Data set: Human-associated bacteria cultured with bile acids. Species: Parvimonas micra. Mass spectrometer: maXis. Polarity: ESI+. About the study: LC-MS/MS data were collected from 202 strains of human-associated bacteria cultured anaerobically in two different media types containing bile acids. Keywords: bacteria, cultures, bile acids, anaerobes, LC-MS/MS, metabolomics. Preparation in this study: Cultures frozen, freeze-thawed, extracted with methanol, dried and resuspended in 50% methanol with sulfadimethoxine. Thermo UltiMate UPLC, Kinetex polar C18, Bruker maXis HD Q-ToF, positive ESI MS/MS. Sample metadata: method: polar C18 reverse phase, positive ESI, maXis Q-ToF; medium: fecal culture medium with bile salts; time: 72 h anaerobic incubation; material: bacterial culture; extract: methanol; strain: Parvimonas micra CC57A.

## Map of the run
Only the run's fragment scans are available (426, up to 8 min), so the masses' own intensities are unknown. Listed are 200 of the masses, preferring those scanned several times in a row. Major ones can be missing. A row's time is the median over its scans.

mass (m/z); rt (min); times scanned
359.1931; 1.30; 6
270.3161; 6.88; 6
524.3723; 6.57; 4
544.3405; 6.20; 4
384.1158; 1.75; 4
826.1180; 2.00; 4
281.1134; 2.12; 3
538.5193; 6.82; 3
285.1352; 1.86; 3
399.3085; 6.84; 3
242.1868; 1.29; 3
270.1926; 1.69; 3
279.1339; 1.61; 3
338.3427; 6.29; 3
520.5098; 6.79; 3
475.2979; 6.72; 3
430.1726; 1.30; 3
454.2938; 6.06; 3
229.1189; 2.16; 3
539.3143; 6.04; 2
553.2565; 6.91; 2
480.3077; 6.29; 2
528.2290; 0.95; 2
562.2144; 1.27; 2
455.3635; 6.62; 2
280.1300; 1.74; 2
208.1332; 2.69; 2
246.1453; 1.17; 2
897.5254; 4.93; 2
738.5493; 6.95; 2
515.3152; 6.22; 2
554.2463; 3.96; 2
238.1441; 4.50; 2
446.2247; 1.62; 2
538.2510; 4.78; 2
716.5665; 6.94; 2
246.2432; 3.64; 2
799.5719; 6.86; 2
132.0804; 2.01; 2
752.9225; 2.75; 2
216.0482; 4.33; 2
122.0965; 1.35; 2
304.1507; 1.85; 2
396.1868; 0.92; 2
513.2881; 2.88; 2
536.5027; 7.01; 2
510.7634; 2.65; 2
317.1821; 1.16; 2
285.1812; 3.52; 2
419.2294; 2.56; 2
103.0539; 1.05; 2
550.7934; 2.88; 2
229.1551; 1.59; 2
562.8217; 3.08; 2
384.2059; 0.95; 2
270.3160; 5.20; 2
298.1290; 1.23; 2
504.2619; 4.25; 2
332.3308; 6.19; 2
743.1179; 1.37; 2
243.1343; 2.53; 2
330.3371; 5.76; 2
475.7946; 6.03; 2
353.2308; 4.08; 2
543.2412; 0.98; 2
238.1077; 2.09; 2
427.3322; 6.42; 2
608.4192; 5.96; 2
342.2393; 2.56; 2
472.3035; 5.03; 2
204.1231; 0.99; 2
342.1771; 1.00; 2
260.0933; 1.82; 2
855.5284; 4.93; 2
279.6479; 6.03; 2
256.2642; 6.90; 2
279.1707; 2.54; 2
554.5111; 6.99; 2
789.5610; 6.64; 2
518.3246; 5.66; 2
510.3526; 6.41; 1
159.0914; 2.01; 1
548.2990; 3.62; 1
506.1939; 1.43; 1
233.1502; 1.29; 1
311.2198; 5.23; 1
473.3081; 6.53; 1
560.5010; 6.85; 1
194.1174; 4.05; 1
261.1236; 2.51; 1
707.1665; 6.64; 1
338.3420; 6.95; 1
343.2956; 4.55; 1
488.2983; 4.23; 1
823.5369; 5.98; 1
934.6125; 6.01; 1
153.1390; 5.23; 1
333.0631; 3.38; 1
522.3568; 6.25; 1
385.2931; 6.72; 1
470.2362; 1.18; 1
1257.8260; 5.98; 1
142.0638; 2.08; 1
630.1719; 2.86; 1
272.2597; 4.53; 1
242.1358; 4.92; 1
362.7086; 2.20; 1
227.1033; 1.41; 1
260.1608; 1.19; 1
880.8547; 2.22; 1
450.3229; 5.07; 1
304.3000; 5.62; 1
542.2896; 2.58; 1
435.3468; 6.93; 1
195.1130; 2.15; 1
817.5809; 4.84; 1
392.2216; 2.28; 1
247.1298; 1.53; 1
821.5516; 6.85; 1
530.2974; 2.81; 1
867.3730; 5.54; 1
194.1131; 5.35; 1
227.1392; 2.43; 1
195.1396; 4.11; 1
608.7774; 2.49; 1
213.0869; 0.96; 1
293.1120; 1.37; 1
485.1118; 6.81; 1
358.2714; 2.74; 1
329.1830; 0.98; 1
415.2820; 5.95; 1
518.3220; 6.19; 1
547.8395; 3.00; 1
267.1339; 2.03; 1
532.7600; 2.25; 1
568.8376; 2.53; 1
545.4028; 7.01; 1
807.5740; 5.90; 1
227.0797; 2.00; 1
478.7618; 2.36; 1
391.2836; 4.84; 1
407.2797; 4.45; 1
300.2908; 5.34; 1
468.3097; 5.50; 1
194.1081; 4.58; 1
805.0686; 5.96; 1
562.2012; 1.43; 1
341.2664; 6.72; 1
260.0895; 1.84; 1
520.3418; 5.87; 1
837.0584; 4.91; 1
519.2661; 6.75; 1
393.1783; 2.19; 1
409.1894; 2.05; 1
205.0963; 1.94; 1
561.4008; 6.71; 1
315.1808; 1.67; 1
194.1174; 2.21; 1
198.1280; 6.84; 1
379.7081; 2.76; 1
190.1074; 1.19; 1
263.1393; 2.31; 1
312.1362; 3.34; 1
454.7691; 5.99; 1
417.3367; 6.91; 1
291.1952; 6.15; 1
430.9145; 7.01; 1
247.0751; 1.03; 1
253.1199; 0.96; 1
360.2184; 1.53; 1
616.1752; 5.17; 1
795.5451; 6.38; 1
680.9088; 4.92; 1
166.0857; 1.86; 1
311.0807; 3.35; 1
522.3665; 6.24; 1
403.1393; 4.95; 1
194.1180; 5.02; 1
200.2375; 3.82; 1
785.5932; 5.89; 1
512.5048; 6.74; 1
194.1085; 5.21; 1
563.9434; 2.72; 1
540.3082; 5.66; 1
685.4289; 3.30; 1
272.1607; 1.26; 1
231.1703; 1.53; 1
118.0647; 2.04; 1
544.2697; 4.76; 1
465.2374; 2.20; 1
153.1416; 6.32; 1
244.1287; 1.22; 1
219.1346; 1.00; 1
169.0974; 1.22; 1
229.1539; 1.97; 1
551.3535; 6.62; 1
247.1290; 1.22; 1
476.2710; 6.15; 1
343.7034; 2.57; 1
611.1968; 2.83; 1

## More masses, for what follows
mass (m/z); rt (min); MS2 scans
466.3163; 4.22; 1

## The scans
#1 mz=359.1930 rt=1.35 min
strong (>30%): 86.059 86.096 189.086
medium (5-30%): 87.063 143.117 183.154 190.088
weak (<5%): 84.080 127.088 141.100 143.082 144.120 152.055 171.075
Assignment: Likely formula C15H26N4O6 ([M+H]+, ion C15H27N4O6+).
Candidates for C15H26N4O6 [M+H]+, with the chance of each:
- CC(C)CC(NC(=O)CN)C(=O)N1CC(O)CC1C(=O)NCC(=O)O (in silico) 0.10
- CCC(C)C(NC(=O)CN)C(=O)N1CC(O)CC1C(=O)NCC(=O)O (in silico) 0.04
- something else 0.86
Annotated peaks:
- 86.059 C4H8NO+
- 86.096 C5H12N+
- 143.117 C7H15N2O+
- 189.086 C7H13N2O4+

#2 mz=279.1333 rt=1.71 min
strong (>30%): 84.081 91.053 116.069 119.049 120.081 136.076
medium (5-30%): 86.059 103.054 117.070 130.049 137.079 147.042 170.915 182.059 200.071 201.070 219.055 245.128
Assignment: Tentatively tyrosyl-proline, NC(Cc1ccc(O)cc1)C(=O)N1CCCC1C(=O)O or a related isomer (C14H18N2O4, [M+H]+). Likely class: Carboxylic acids and derivatives. A better scan would help confirm this.
Candidates for C14H18N2O4 [M+H]+, with the chance of each:
- tyrosyl-proline, NC(Cc1ccc(O)cc1)C(=O)N1CCCC1C(=O)O 0.44
- NC(Cc1cccc(O)c1)C(=O)N1CCCC1C(=O)O (in silico) 0.03
- prolyltyrosine, O=C(O)C(Cc1ccc(O)cc1)NC(=O)C1CCCN1 0.03
- something else 0.50
Annotated peaks:
- 84.081 C5H10N+
- 103.054 C8H7+
- 117.070 C9H9+
- 119.049 C8H7O+
- 120.081 C8H10N+
- 130.049 C5H8NO3+
- 136.076 C8H10NO+
- 200.071 C12H10NO2+

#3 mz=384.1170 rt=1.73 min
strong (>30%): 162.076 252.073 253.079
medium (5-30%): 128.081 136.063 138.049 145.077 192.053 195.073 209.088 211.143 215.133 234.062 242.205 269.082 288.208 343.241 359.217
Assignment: [M+H]+ of C14H17N5O8, probably S-N6-succinyladenosine, O=C(O)CC(Nc1ncnc2c1ncn2C1OC(CO)C(O)C1O)C(=O)O. A better scan would help confirm this.
Candidates for C14H17N5O8 [M+H]+, with the chance of each:
- S-N6-succinyladenosine, O=C(O)CC(Nc1ncnc2c1ncn2C1OC(CO)C(O)C1O)C(=O)O 0.80
- something else 0.20
Annotated peaks:
- 128.081 C5H10N3O+
- 136.063 C7H8N2O+•
- 145.077 C9H9N2+
- 162.076 C6H12NO4+
- 192.053 C9H8N2O3+•
- 195.073 C4H11N4O5+
- 209.088 C5H13N4O5+
- 234.062 C9H8N5O3+
- 252.073 C9H10N5O4+

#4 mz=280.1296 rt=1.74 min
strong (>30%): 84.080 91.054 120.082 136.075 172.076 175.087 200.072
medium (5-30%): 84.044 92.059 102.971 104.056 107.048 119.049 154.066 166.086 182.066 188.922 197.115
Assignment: Tentatively asparaginyl-phenylalanine, NC(=O)CC(N)C(=O)NC(Cc1ccccc1)C(=O)O or a related isomer (C13H17N3O4, [M+H]+). A better scan would help confirm this.
Candidates for C13H17N3O4 [M+H]+, with the chance of each:
- asparaginyl-phenylalanine, NC(=O)CC(N)C(=O)NC(Cc1ccccc1)C(=O)O 0.25
- NC(=O)C(Cc1ccccc1)NC(=O)C(N)CC(=O)O 0.08
- Phe-Asn, NC(=O)CC(NC(=O)C(N)Cc1ccccc1)C(=O)O 0.03
- something else 0.64
Annotated peaks:
- 84.044 C4H6NO+
- 84.080 C5H10N+
- 91.054 C7H7+
- 107.048 C7H7O+
- 119.049 C8H7O+
- 136.075 C8H10NO+
- 154.066 C11H8N+
- 166.086 C9H12NO2+
- 172.076 C11H10NO+
- 175.087 C10H11N2O+
- 197.115 C9H15N3O2+•

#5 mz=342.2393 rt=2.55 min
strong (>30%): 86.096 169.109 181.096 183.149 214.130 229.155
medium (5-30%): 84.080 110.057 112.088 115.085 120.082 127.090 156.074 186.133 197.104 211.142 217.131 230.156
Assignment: Tentatively diprotin A, CCC(C)C(N)C(=O)N1CCCC1C(=O)NC(C(=O)O)C(C)CC or a related isomer (C17H31N3O4, [M+H]+).
Candidates for C17H31N3O4 [M+H]+, with the chance of each:
- diprotin A, CCC(C)C(N)C(=O)N1CCCC1C(=O)NC(C(=O)O)C(C)CC 0.16
- Leu-Pro-Ile, CCC(C)C(NC(=O)C1CCCN1C(=O)C(N)CC(C)C)C(=O)O 0.09
- Leu-Pro-Leu, CC(C)CC(N)C(=O)N1CCCC1C(=O)NC(CC(C)C)C(=O)O 0.03
- something else 0.72
Annotated peaks:
- 86.096 C5H12N+
- 120.082 C8H10N+
- 181.096 C9H13N2O2+
- 183.149 C10H19N2O+
- 197.104 C10H15NO3+•
- 229.155 C11H21N2O3+

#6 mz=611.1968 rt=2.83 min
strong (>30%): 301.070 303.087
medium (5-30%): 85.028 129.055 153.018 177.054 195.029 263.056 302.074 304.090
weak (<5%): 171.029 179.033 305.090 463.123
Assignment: Neutral formula C28H34O15 ([M+H]+); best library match Hesperidin, SMILES COc1ccc(C2CC(=O)c3c(O)cc(OC4OC(COC5OC(C)C(O)C(O)C5O)C(O)C(O)C4O)cc3O2)cc1O. The spectrum does not separate it from Neohesperidin (COc1ccc(C2CC(=O)c3c(O)cc(OC4OC(CO)C(O)C(O)C4OC4OC(C)C(O)C(O)C4O)cc3O2)cc1O).
Annotated peaks:
- 85.028 C4H5O2+
- 129.055 C6H9O3+
- 153.018 C7H5O4+
- 171.029 C7H7O5+
- 177.054 C10H9O3+
- 179.033 C9H7O4+
- 195.029 C9H7O5+
- 263.056 C13H11O6+
- 301.070 C16H13O6+
- 303.087 C16H15O6+

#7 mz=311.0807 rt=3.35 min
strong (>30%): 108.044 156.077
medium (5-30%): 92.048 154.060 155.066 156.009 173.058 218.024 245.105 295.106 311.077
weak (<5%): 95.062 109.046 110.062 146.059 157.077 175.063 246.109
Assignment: [M+H]+ of C12H14N4O4S; best candidate, uncertain: Sulfadimethoxine, COc1cc(NS(=O)(=O)c2ccc(N)cc2)nc(OC)n1. A better scan would help confirm this.
Candidates for C12H14N4O4S [M+H]+, with the chance of each:
- Sulfadimethoxine, COc1cc(NS(=O)(=O)c2ccc(N)cc2)nc(OC)n1 0.52
- Sulfadoxine, COc1ncnc(NS(=O)(=O)c2ccc(N)cc2)c1OC 0.25
- sulphamoprine, COc1cc(OC)nc(NS(=O)(=O)c2ccc(N)cc2)n1 0.05
- something else 0.18
Annotated peaks:
- 108.044 C6H6NO+
- 156.077 C6H10N3O2+
- 157.077 C10H9N2+
- 311.077 precursor

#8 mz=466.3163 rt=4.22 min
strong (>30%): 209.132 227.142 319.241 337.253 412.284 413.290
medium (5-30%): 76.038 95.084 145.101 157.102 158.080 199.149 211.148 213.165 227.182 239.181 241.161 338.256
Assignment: [M+H]+ of C26H43NO6, probably glycocholic acid, CC(CCC(=O)NCC(=O)O)C1CCC2C3C(O)CC4CC(O)CCC4(C)C3CC(O)C12C. Likely class: Steroids and steroid derivatives.
Candidates for C26H43NO6 [M+H]+, with the chance of each:
- glycocholic acid, CC(CCC(=O)NCC(=O)O)C1CCC2C3C(O)CC4CC(O)CCC4(C)C3CC(O)C12C 0.88
- something else 0.12
Annotated peaks:
- 145.101 C11H13+
- 209.132 C16H17+
- 211.148 C16H19+
- 227.142 C16H19O+
- 319.241 C24H31+
- 337.253 C24H33O+
- 412.284 C26H38NO3+

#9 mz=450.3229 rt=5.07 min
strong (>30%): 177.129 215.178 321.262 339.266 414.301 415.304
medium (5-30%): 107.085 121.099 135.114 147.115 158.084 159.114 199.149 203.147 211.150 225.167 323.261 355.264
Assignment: [M+H]+ of C26H43NO5; best candidate, uncertain: glycodeoxycholic acid, CC(CCC(=O)NCC(=O)O)C1CCC2C3CCC4CC(O)CCC4(C)C3CC(O)C12C.

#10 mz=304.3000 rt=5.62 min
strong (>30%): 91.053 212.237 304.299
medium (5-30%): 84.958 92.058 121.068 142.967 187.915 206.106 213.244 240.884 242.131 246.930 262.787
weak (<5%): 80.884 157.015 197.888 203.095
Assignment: Likely Benzododecinium, CCCCCCCCCCCC[N+](C)(C)Cc1ccccc1 or a close isomer (C21H38N, [M]+). Likely class: Benzene and substituted derivatives. A better scan would help confirm this.
Annotated peaks:
- 91.053 C7H7+
- 212.237 C14H30N+
- 304.299 precursor

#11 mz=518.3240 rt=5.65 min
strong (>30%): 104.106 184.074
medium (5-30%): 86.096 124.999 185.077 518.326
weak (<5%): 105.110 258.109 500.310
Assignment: LPC 18:3, C26H48NO7P, [M+H]+; lysophosphatidylcholine by its class-specific fragments.
Annotated peaks:
- 86.096 C5H12N+
- 104.106 C5H14NO+
- 124.999 C2H6O4P+
- 184.074 C5H15NO4P+
- 518.326 precursor

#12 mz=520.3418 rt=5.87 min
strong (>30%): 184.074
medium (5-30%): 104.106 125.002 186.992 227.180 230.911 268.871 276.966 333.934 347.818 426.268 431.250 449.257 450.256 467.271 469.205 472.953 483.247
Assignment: [M+H]+ of LPC 18:2, C26H50NO7P (rule-based lipid annotation).
Annotated peaks:
- 104.106 C5H14NO+
- 227.180 C17H23+

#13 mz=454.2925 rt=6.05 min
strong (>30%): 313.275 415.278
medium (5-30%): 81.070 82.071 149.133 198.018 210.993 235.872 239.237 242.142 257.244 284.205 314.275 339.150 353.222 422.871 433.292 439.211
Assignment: lysophosphatidylethanolamine; LPE 16:0; C21H44NO7P; [M+H]+.
Annotated peaks:
- 81.070 C6H9+
- 149.133 C11H17+
- 239.237 C16H31O+

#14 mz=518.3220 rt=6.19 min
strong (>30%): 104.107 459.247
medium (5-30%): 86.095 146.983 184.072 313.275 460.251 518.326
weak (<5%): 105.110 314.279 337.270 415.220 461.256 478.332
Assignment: C24H50NO7P, [M+Na]+: LPC 16:0 or an isomer (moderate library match).
Annotated peaks:
- 86.095 C5H12N+
- 104.107 C5H14NO+
- 313.275 C22H35N+•
- 459.247 C21H41NaO7P+
- 518.326 precursor

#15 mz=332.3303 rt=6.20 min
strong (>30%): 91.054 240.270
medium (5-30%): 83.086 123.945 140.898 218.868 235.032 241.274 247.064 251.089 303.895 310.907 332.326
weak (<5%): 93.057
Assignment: Likely Benzyl-dimethyl-tetradecylammonium, CCCCCCCCCCCCCC[N+](C)(C)Cc1ccccc1 or a close isomer (C23H42N, [M]+). A better scan would help confirm this.
Candidates for C23H42N [M]+, with the chance of each:
- Benzyl-dimethyl-tetradecylammonium, CCCCCCCCCCCCCC[N+](C)(C)Cc1ccccc1 0.35
- benzyl-dodecyl-methyl-propylazanium, CCCCCCCCCCCC[N+](C)(CCC)Cc1ccccc1 0.03
- something else 0.62
Annotated peaks:
- 83.086 C6H11+
- 91.054 C7H7+

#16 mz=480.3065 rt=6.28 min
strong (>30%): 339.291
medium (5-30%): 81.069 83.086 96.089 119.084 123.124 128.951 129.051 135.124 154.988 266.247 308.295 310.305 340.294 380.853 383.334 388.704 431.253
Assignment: Lipid: LPE 18:1 (C23H46NO7P, [M+H]+). Double-bond position and branching are not determined.
Annotated peaks:
- 81.069 C6H9+
- 83.086 C6H11+
- 266.247 C17H32NO+
- 308.295 C20H38NO+

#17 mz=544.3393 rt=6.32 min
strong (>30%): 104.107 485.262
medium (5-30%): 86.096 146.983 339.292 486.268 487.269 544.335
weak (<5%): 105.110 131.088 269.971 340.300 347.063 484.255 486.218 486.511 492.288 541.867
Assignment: C26H52NO7P, [M+Na]+: LPC 18:1 or an isomer (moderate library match). Compound class: lysophosphatidylcholine.
Annotated peaks:
- 86.096 C5H12N+
- 104.107 C5H14NO+
- 146.983 C4H4O4P+
- 339.292 C24H37N+•
- 485.262 C23H43NaO7P+
- 544.335 precursor

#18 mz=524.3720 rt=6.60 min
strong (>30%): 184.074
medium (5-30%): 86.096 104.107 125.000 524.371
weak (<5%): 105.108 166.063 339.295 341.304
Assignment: [M+H]+ of LPC 18:0, C26H54NO7P (rule-based lipid annotation).
Annotated peaks:
- 86.096 C5H12N+
- 104.107 C5H14NO+
- 125.000 C2H6O4P+
- 184.074 C5H15NO4P+
- 524.371 precursor

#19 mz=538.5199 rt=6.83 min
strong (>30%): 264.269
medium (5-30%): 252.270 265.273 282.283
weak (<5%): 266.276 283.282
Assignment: [M+H]+ of Cer 18:1;O2/16:0, C34H67NO3; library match, given at the level the spectrum supports. Compound class: ceramide.
Annotated peaks:
- 264.269 C18H34N+

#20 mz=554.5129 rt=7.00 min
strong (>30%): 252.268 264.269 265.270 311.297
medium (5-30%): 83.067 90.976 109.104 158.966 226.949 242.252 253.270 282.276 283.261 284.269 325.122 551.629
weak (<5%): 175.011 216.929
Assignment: Probably Cer 34:1;O3, C34H67NO4, as [M+H]+.

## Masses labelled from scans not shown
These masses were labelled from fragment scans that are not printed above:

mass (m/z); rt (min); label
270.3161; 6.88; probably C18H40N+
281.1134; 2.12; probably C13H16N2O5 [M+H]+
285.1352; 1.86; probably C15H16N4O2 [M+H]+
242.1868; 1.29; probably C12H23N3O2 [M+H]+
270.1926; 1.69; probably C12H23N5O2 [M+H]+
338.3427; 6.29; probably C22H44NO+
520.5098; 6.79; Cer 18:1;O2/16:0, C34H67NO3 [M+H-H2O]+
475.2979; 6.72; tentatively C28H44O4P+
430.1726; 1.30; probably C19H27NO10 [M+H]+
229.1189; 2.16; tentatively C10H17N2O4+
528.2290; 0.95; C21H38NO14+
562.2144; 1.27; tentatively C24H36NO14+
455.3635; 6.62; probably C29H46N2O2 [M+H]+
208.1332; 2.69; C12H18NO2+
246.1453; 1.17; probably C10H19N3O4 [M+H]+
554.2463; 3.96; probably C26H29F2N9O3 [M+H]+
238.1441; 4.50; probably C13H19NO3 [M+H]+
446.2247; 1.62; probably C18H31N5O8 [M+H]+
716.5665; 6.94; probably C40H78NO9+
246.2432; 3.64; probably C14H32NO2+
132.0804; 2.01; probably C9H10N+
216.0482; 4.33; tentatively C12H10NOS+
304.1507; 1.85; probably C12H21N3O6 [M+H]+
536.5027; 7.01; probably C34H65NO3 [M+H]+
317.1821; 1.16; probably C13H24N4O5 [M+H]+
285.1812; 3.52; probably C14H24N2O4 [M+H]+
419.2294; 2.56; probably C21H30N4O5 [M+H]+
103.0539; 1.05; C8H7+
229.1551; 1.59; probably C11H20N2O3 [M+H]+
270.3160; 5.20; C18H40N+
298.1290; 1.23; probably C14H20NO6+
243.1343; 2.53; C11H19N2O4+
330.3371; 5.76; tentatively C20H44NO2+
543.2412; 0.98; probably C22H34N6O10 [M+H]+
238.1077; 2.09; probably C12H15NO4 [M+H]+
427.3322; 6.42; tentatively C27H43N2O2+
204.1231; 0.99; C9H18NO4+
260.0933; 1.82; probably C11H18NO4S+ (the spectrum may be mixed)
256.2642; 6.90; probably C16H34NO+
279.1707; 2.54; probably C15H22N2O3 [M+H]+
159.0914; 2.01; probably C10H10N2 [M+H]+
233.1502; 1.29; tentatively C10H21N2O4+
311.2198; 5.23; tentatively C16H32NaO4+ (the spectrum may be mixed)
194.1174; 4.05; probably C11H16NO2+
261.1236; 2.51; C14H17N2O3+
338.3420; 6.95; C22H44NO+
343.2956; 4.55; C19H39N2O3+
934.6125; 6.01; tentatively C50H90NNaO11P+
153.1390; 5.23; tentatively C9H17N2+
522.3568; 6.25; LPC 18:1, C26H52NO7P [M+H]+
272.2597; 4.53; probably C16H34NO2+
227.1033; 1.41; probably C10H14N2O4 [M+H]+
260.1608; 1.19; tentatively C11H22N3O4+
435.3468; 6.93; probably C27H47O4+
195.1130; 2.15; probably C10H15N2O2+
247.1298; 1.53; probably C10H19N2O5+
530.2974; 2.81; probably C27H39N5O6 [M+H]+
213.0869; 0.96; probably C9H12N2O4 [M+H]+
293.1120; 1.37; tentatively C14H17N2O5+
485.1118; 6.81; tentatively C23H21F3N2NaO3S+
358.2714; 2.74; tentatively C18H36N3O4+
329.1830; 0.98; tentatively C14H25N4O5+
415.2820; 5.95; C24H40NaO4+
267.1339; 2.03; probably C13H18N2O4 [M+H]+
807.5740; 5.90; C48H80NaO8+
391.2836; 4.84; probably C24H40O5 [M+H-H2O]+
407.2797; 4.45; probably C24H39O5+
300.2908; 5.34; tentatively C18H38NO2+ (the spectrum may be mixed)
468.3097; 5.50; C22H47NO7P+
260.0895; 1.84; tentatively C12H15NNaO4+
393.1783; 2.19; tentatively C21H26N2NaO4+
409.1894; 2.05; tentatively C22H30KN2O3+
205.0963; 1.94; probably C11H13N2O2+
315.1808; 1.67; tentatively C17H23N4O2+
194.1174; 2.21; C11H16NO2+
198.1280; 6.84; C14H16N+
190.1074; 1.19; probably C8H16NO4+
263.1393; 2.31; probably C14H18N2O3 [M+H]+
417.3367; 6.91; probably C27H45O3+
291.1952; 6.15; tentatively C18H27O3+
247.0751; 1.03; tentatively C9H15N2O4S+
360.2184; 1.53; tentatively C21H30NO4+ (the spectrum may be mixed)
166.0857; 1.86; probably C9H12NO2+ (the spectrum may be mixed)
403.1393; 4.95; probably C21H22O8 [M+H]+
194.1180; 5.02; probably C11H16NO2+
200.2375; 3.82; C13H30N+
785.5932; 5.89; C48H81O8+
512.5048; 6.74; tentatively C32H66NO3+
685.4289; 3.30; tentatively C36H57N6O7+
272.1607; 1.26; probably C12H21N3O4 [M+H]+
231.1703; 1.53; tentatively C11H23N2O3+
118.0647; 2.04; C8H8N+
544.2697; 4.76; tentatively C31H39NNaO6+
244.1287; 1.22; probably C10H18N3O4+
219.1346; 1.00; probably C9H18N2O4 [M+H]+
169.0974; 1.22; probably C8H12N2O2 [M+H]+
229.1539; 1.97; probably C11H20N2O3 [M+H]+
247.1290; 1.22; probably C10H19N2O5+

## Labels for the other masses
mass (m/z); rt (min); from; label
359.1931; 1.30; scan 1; probably C15H26N4O6 [M+H]+
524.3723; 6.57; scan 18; LPC 18:0, C26H54NO7P [M+H]+
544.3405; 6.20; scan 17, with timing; probably [M+Na]+ of the molecule that gives 522.3568 (LPC 18:1)
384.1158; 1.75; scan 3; likely S-N6-succinyladenosine, C14H17N5O8 [M+H]+
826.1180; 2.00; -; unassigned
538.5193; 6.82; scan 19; putatively Cer 18:1;O2/16:0, C34H67NO3 [M+H]+
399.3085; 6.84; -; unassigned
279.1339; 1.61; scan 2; tentatively tyrosyl-proline or an isomer, C14H18N2O4 [M+H]+
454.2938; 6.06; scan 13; LPE 16:0, C21H44NO7P [M+H]+
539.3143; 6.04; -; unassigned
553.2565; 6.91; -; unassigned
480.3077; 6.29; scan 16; LPE 18:1, C23H46NO7P [M+H]+
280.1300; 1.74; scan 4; tentatively asparaginyl-phenylalanine or an isomer, C13H17N3O4 [M+H]+
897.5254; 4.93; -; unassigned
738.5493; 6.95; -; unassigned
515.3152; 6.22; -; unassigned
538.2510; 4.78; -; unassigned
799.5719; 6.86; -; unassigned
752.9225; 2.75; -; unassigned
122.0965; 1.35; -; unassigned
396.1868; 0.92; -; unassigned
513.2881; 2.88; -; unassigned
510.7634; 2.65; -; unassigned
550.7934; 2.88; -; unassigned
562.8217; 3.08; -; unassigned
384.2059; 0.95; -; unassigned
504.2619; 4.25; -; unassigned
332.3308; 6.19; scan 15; likely Benzyl-dimethyl-tetradecylammonium or an isomer, C23H42N [M]+, usually a lab contaminant
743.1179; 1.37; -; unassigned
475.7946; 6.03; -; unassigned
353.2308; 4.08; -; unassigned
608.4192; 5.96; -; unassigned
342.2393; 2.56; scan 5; tentatively diprotin A or an isomer, C17H31N3O4 [M+H]+
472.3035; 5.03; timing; probably [M+Na]+ of the molecule that gives 450.3229 (tentatively glycodeoxycholic acid)
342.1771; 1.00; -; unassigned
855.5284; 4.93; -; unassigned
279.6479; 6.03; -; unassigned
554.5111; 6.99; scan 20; likely Cer 34:1;O3, C34H67NO4 [M+H]+
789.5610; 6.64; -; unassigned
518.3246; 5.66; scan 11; LPC 18:3, C26H48NO7P [M+H]+
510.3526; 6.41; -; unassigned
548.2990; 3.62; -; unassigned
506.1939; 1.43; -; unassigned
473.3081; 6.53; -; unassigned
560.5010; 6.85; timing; probably [M+Na]+ of the molecule that gives 538.5193 (putatively Cer 18:1;O2/16:0)
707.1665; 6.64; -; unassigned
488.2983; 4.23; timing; probably [M+Na]+ of the molecule that gives 466.3163 (likely glycocholic acid)
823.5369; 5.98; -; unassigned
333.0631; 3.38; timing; probably [M+Na]+ of the molecule that gives 311.0807 (tentatively Sulfadimethoxine), often an added standard
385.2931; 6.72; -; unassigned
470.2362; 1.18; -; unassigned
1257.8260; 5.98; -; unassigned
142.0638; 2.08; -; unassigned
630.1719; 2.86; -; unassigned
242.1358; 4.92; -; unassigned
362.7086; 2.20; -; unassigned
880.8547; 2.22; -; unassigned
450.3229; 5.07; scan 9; tentatively glycodeoxycholic acid, C26H43NO5 [M+H]+
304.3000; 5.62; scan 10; likely Benzododecinium or an isomer, C21H38N [M]+, usually a lab contaminant
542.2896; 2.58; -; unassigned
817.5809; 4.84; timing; probably [2M+H]+ of the molecule that gives 391.2836 (C24H40O5)
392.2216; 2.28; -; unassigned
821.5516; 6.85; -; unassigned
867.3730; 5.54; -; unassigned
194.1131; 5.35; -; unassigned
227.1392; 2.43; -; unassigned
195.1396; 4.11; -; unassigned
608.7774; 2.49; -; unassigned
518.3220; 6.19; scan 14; tentatively LPC 16:0 or an isomer, C24H50NO7P [M+Na]+
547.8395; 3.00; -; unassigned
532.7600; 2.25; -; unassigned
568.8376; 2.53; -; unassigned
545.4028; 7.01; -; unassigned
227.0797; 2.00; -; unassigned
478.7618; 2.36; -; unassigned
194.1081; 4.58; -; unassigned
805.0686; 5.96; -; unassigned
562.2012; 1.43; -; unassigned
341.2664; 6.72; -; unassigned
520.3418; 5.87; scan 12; LPC 18:2, C26H50NO7P [M+H]+
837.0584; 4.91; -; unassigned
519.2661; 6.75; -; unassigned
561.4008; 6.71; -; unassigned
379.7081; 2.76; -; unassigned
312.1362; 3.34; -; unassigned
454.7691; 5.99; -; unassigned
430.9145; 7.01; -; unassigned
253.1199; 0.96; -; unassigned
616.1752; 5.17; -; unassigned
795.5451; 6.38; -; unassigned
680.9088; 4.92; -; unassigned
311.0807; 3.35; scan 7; tentatively Sulfadimethoxine, C12H14N4O4S [M+H]+, often an added standard
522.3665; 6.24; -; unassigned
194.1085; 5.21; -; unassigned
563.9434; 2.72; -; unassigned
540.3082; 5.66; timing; probably [M+Na]+ of the molecule that gives 518.3246 (LPC 18:3)
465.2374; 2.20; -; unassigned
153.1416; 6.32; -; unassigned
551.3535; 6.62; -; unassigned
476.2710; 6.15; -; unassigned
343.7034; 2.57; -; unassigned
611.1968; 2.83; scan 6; putatively Hesperidin or an isomer, C28H34O15 [M+H]+
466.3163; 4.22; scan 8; likely glycocholic acid, C26H43NO6 [M+H]+

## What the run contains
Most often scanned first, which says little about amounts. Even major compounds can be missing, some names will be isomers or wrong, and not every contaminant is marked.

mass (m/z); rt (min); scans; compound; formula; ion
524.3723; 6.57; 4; LPC 18:0; C26H54NO7P; [M+H]+
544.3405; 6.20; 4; LPC 18:1; C26H52NO7P; probably [M+Na]+
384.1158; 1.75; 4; likely S-N6-succinyladenosine; C14H17N5O8; [M+H]+
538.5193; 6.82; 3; putatively Cer 18:1;O2/16:0; C34H67NO3; [M+H]+
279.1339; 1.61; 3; tentatively tyrosyl-proline or an isomer; C14H18N2O4; [M+H]+
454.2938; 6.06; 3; LPE 16:0; C21H44NO7P; [M+H]+
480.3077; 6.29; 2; LPE 18:1; C23H46NO7P; [M+H]+
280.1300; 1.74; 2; tentatively asparaginyl-phenylalanine or an isomer; C13H17N3O4; [M+H]+
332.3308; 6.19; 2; likely Benzyl-dimethyl-tetradecylammonium or an isomer, usually a lab contaminant; C23H42N; [M]+
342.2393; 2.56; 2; tentatively diprotin A or an isomer; C17H31N3O4; [M+H]+
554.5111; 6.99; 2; likely Cer 34:1;O3; C34H67NO4; [M+H]+
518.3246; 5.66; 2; LPC 18:3; C26H48NO7P; [M+H]+
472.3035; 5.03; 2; tentatively glycodeoxycholic acid; C26H43NO5; probably [M+Na]+
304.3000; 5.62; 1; likely Benzododecinium or an isomer, usually a lab contaminant; C21H38N; [M]+
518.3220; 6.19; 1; tentatively LPC 16:0 or an isomer; C24H50NO7P; [M+Na]+
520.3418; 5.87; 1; LPC 18:2; C26H50NO7P; [M+H]+
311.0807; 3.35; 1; tentatively Sulfadimethoxine, often an added standard; C12H14N4O4S; [M+H]+
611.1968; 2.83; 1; putatively Hesperidin or an isomer; C28H34O15; [M+H]+
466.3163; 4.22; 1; likely glycocholic acid; C26H43NO6; [M+H]+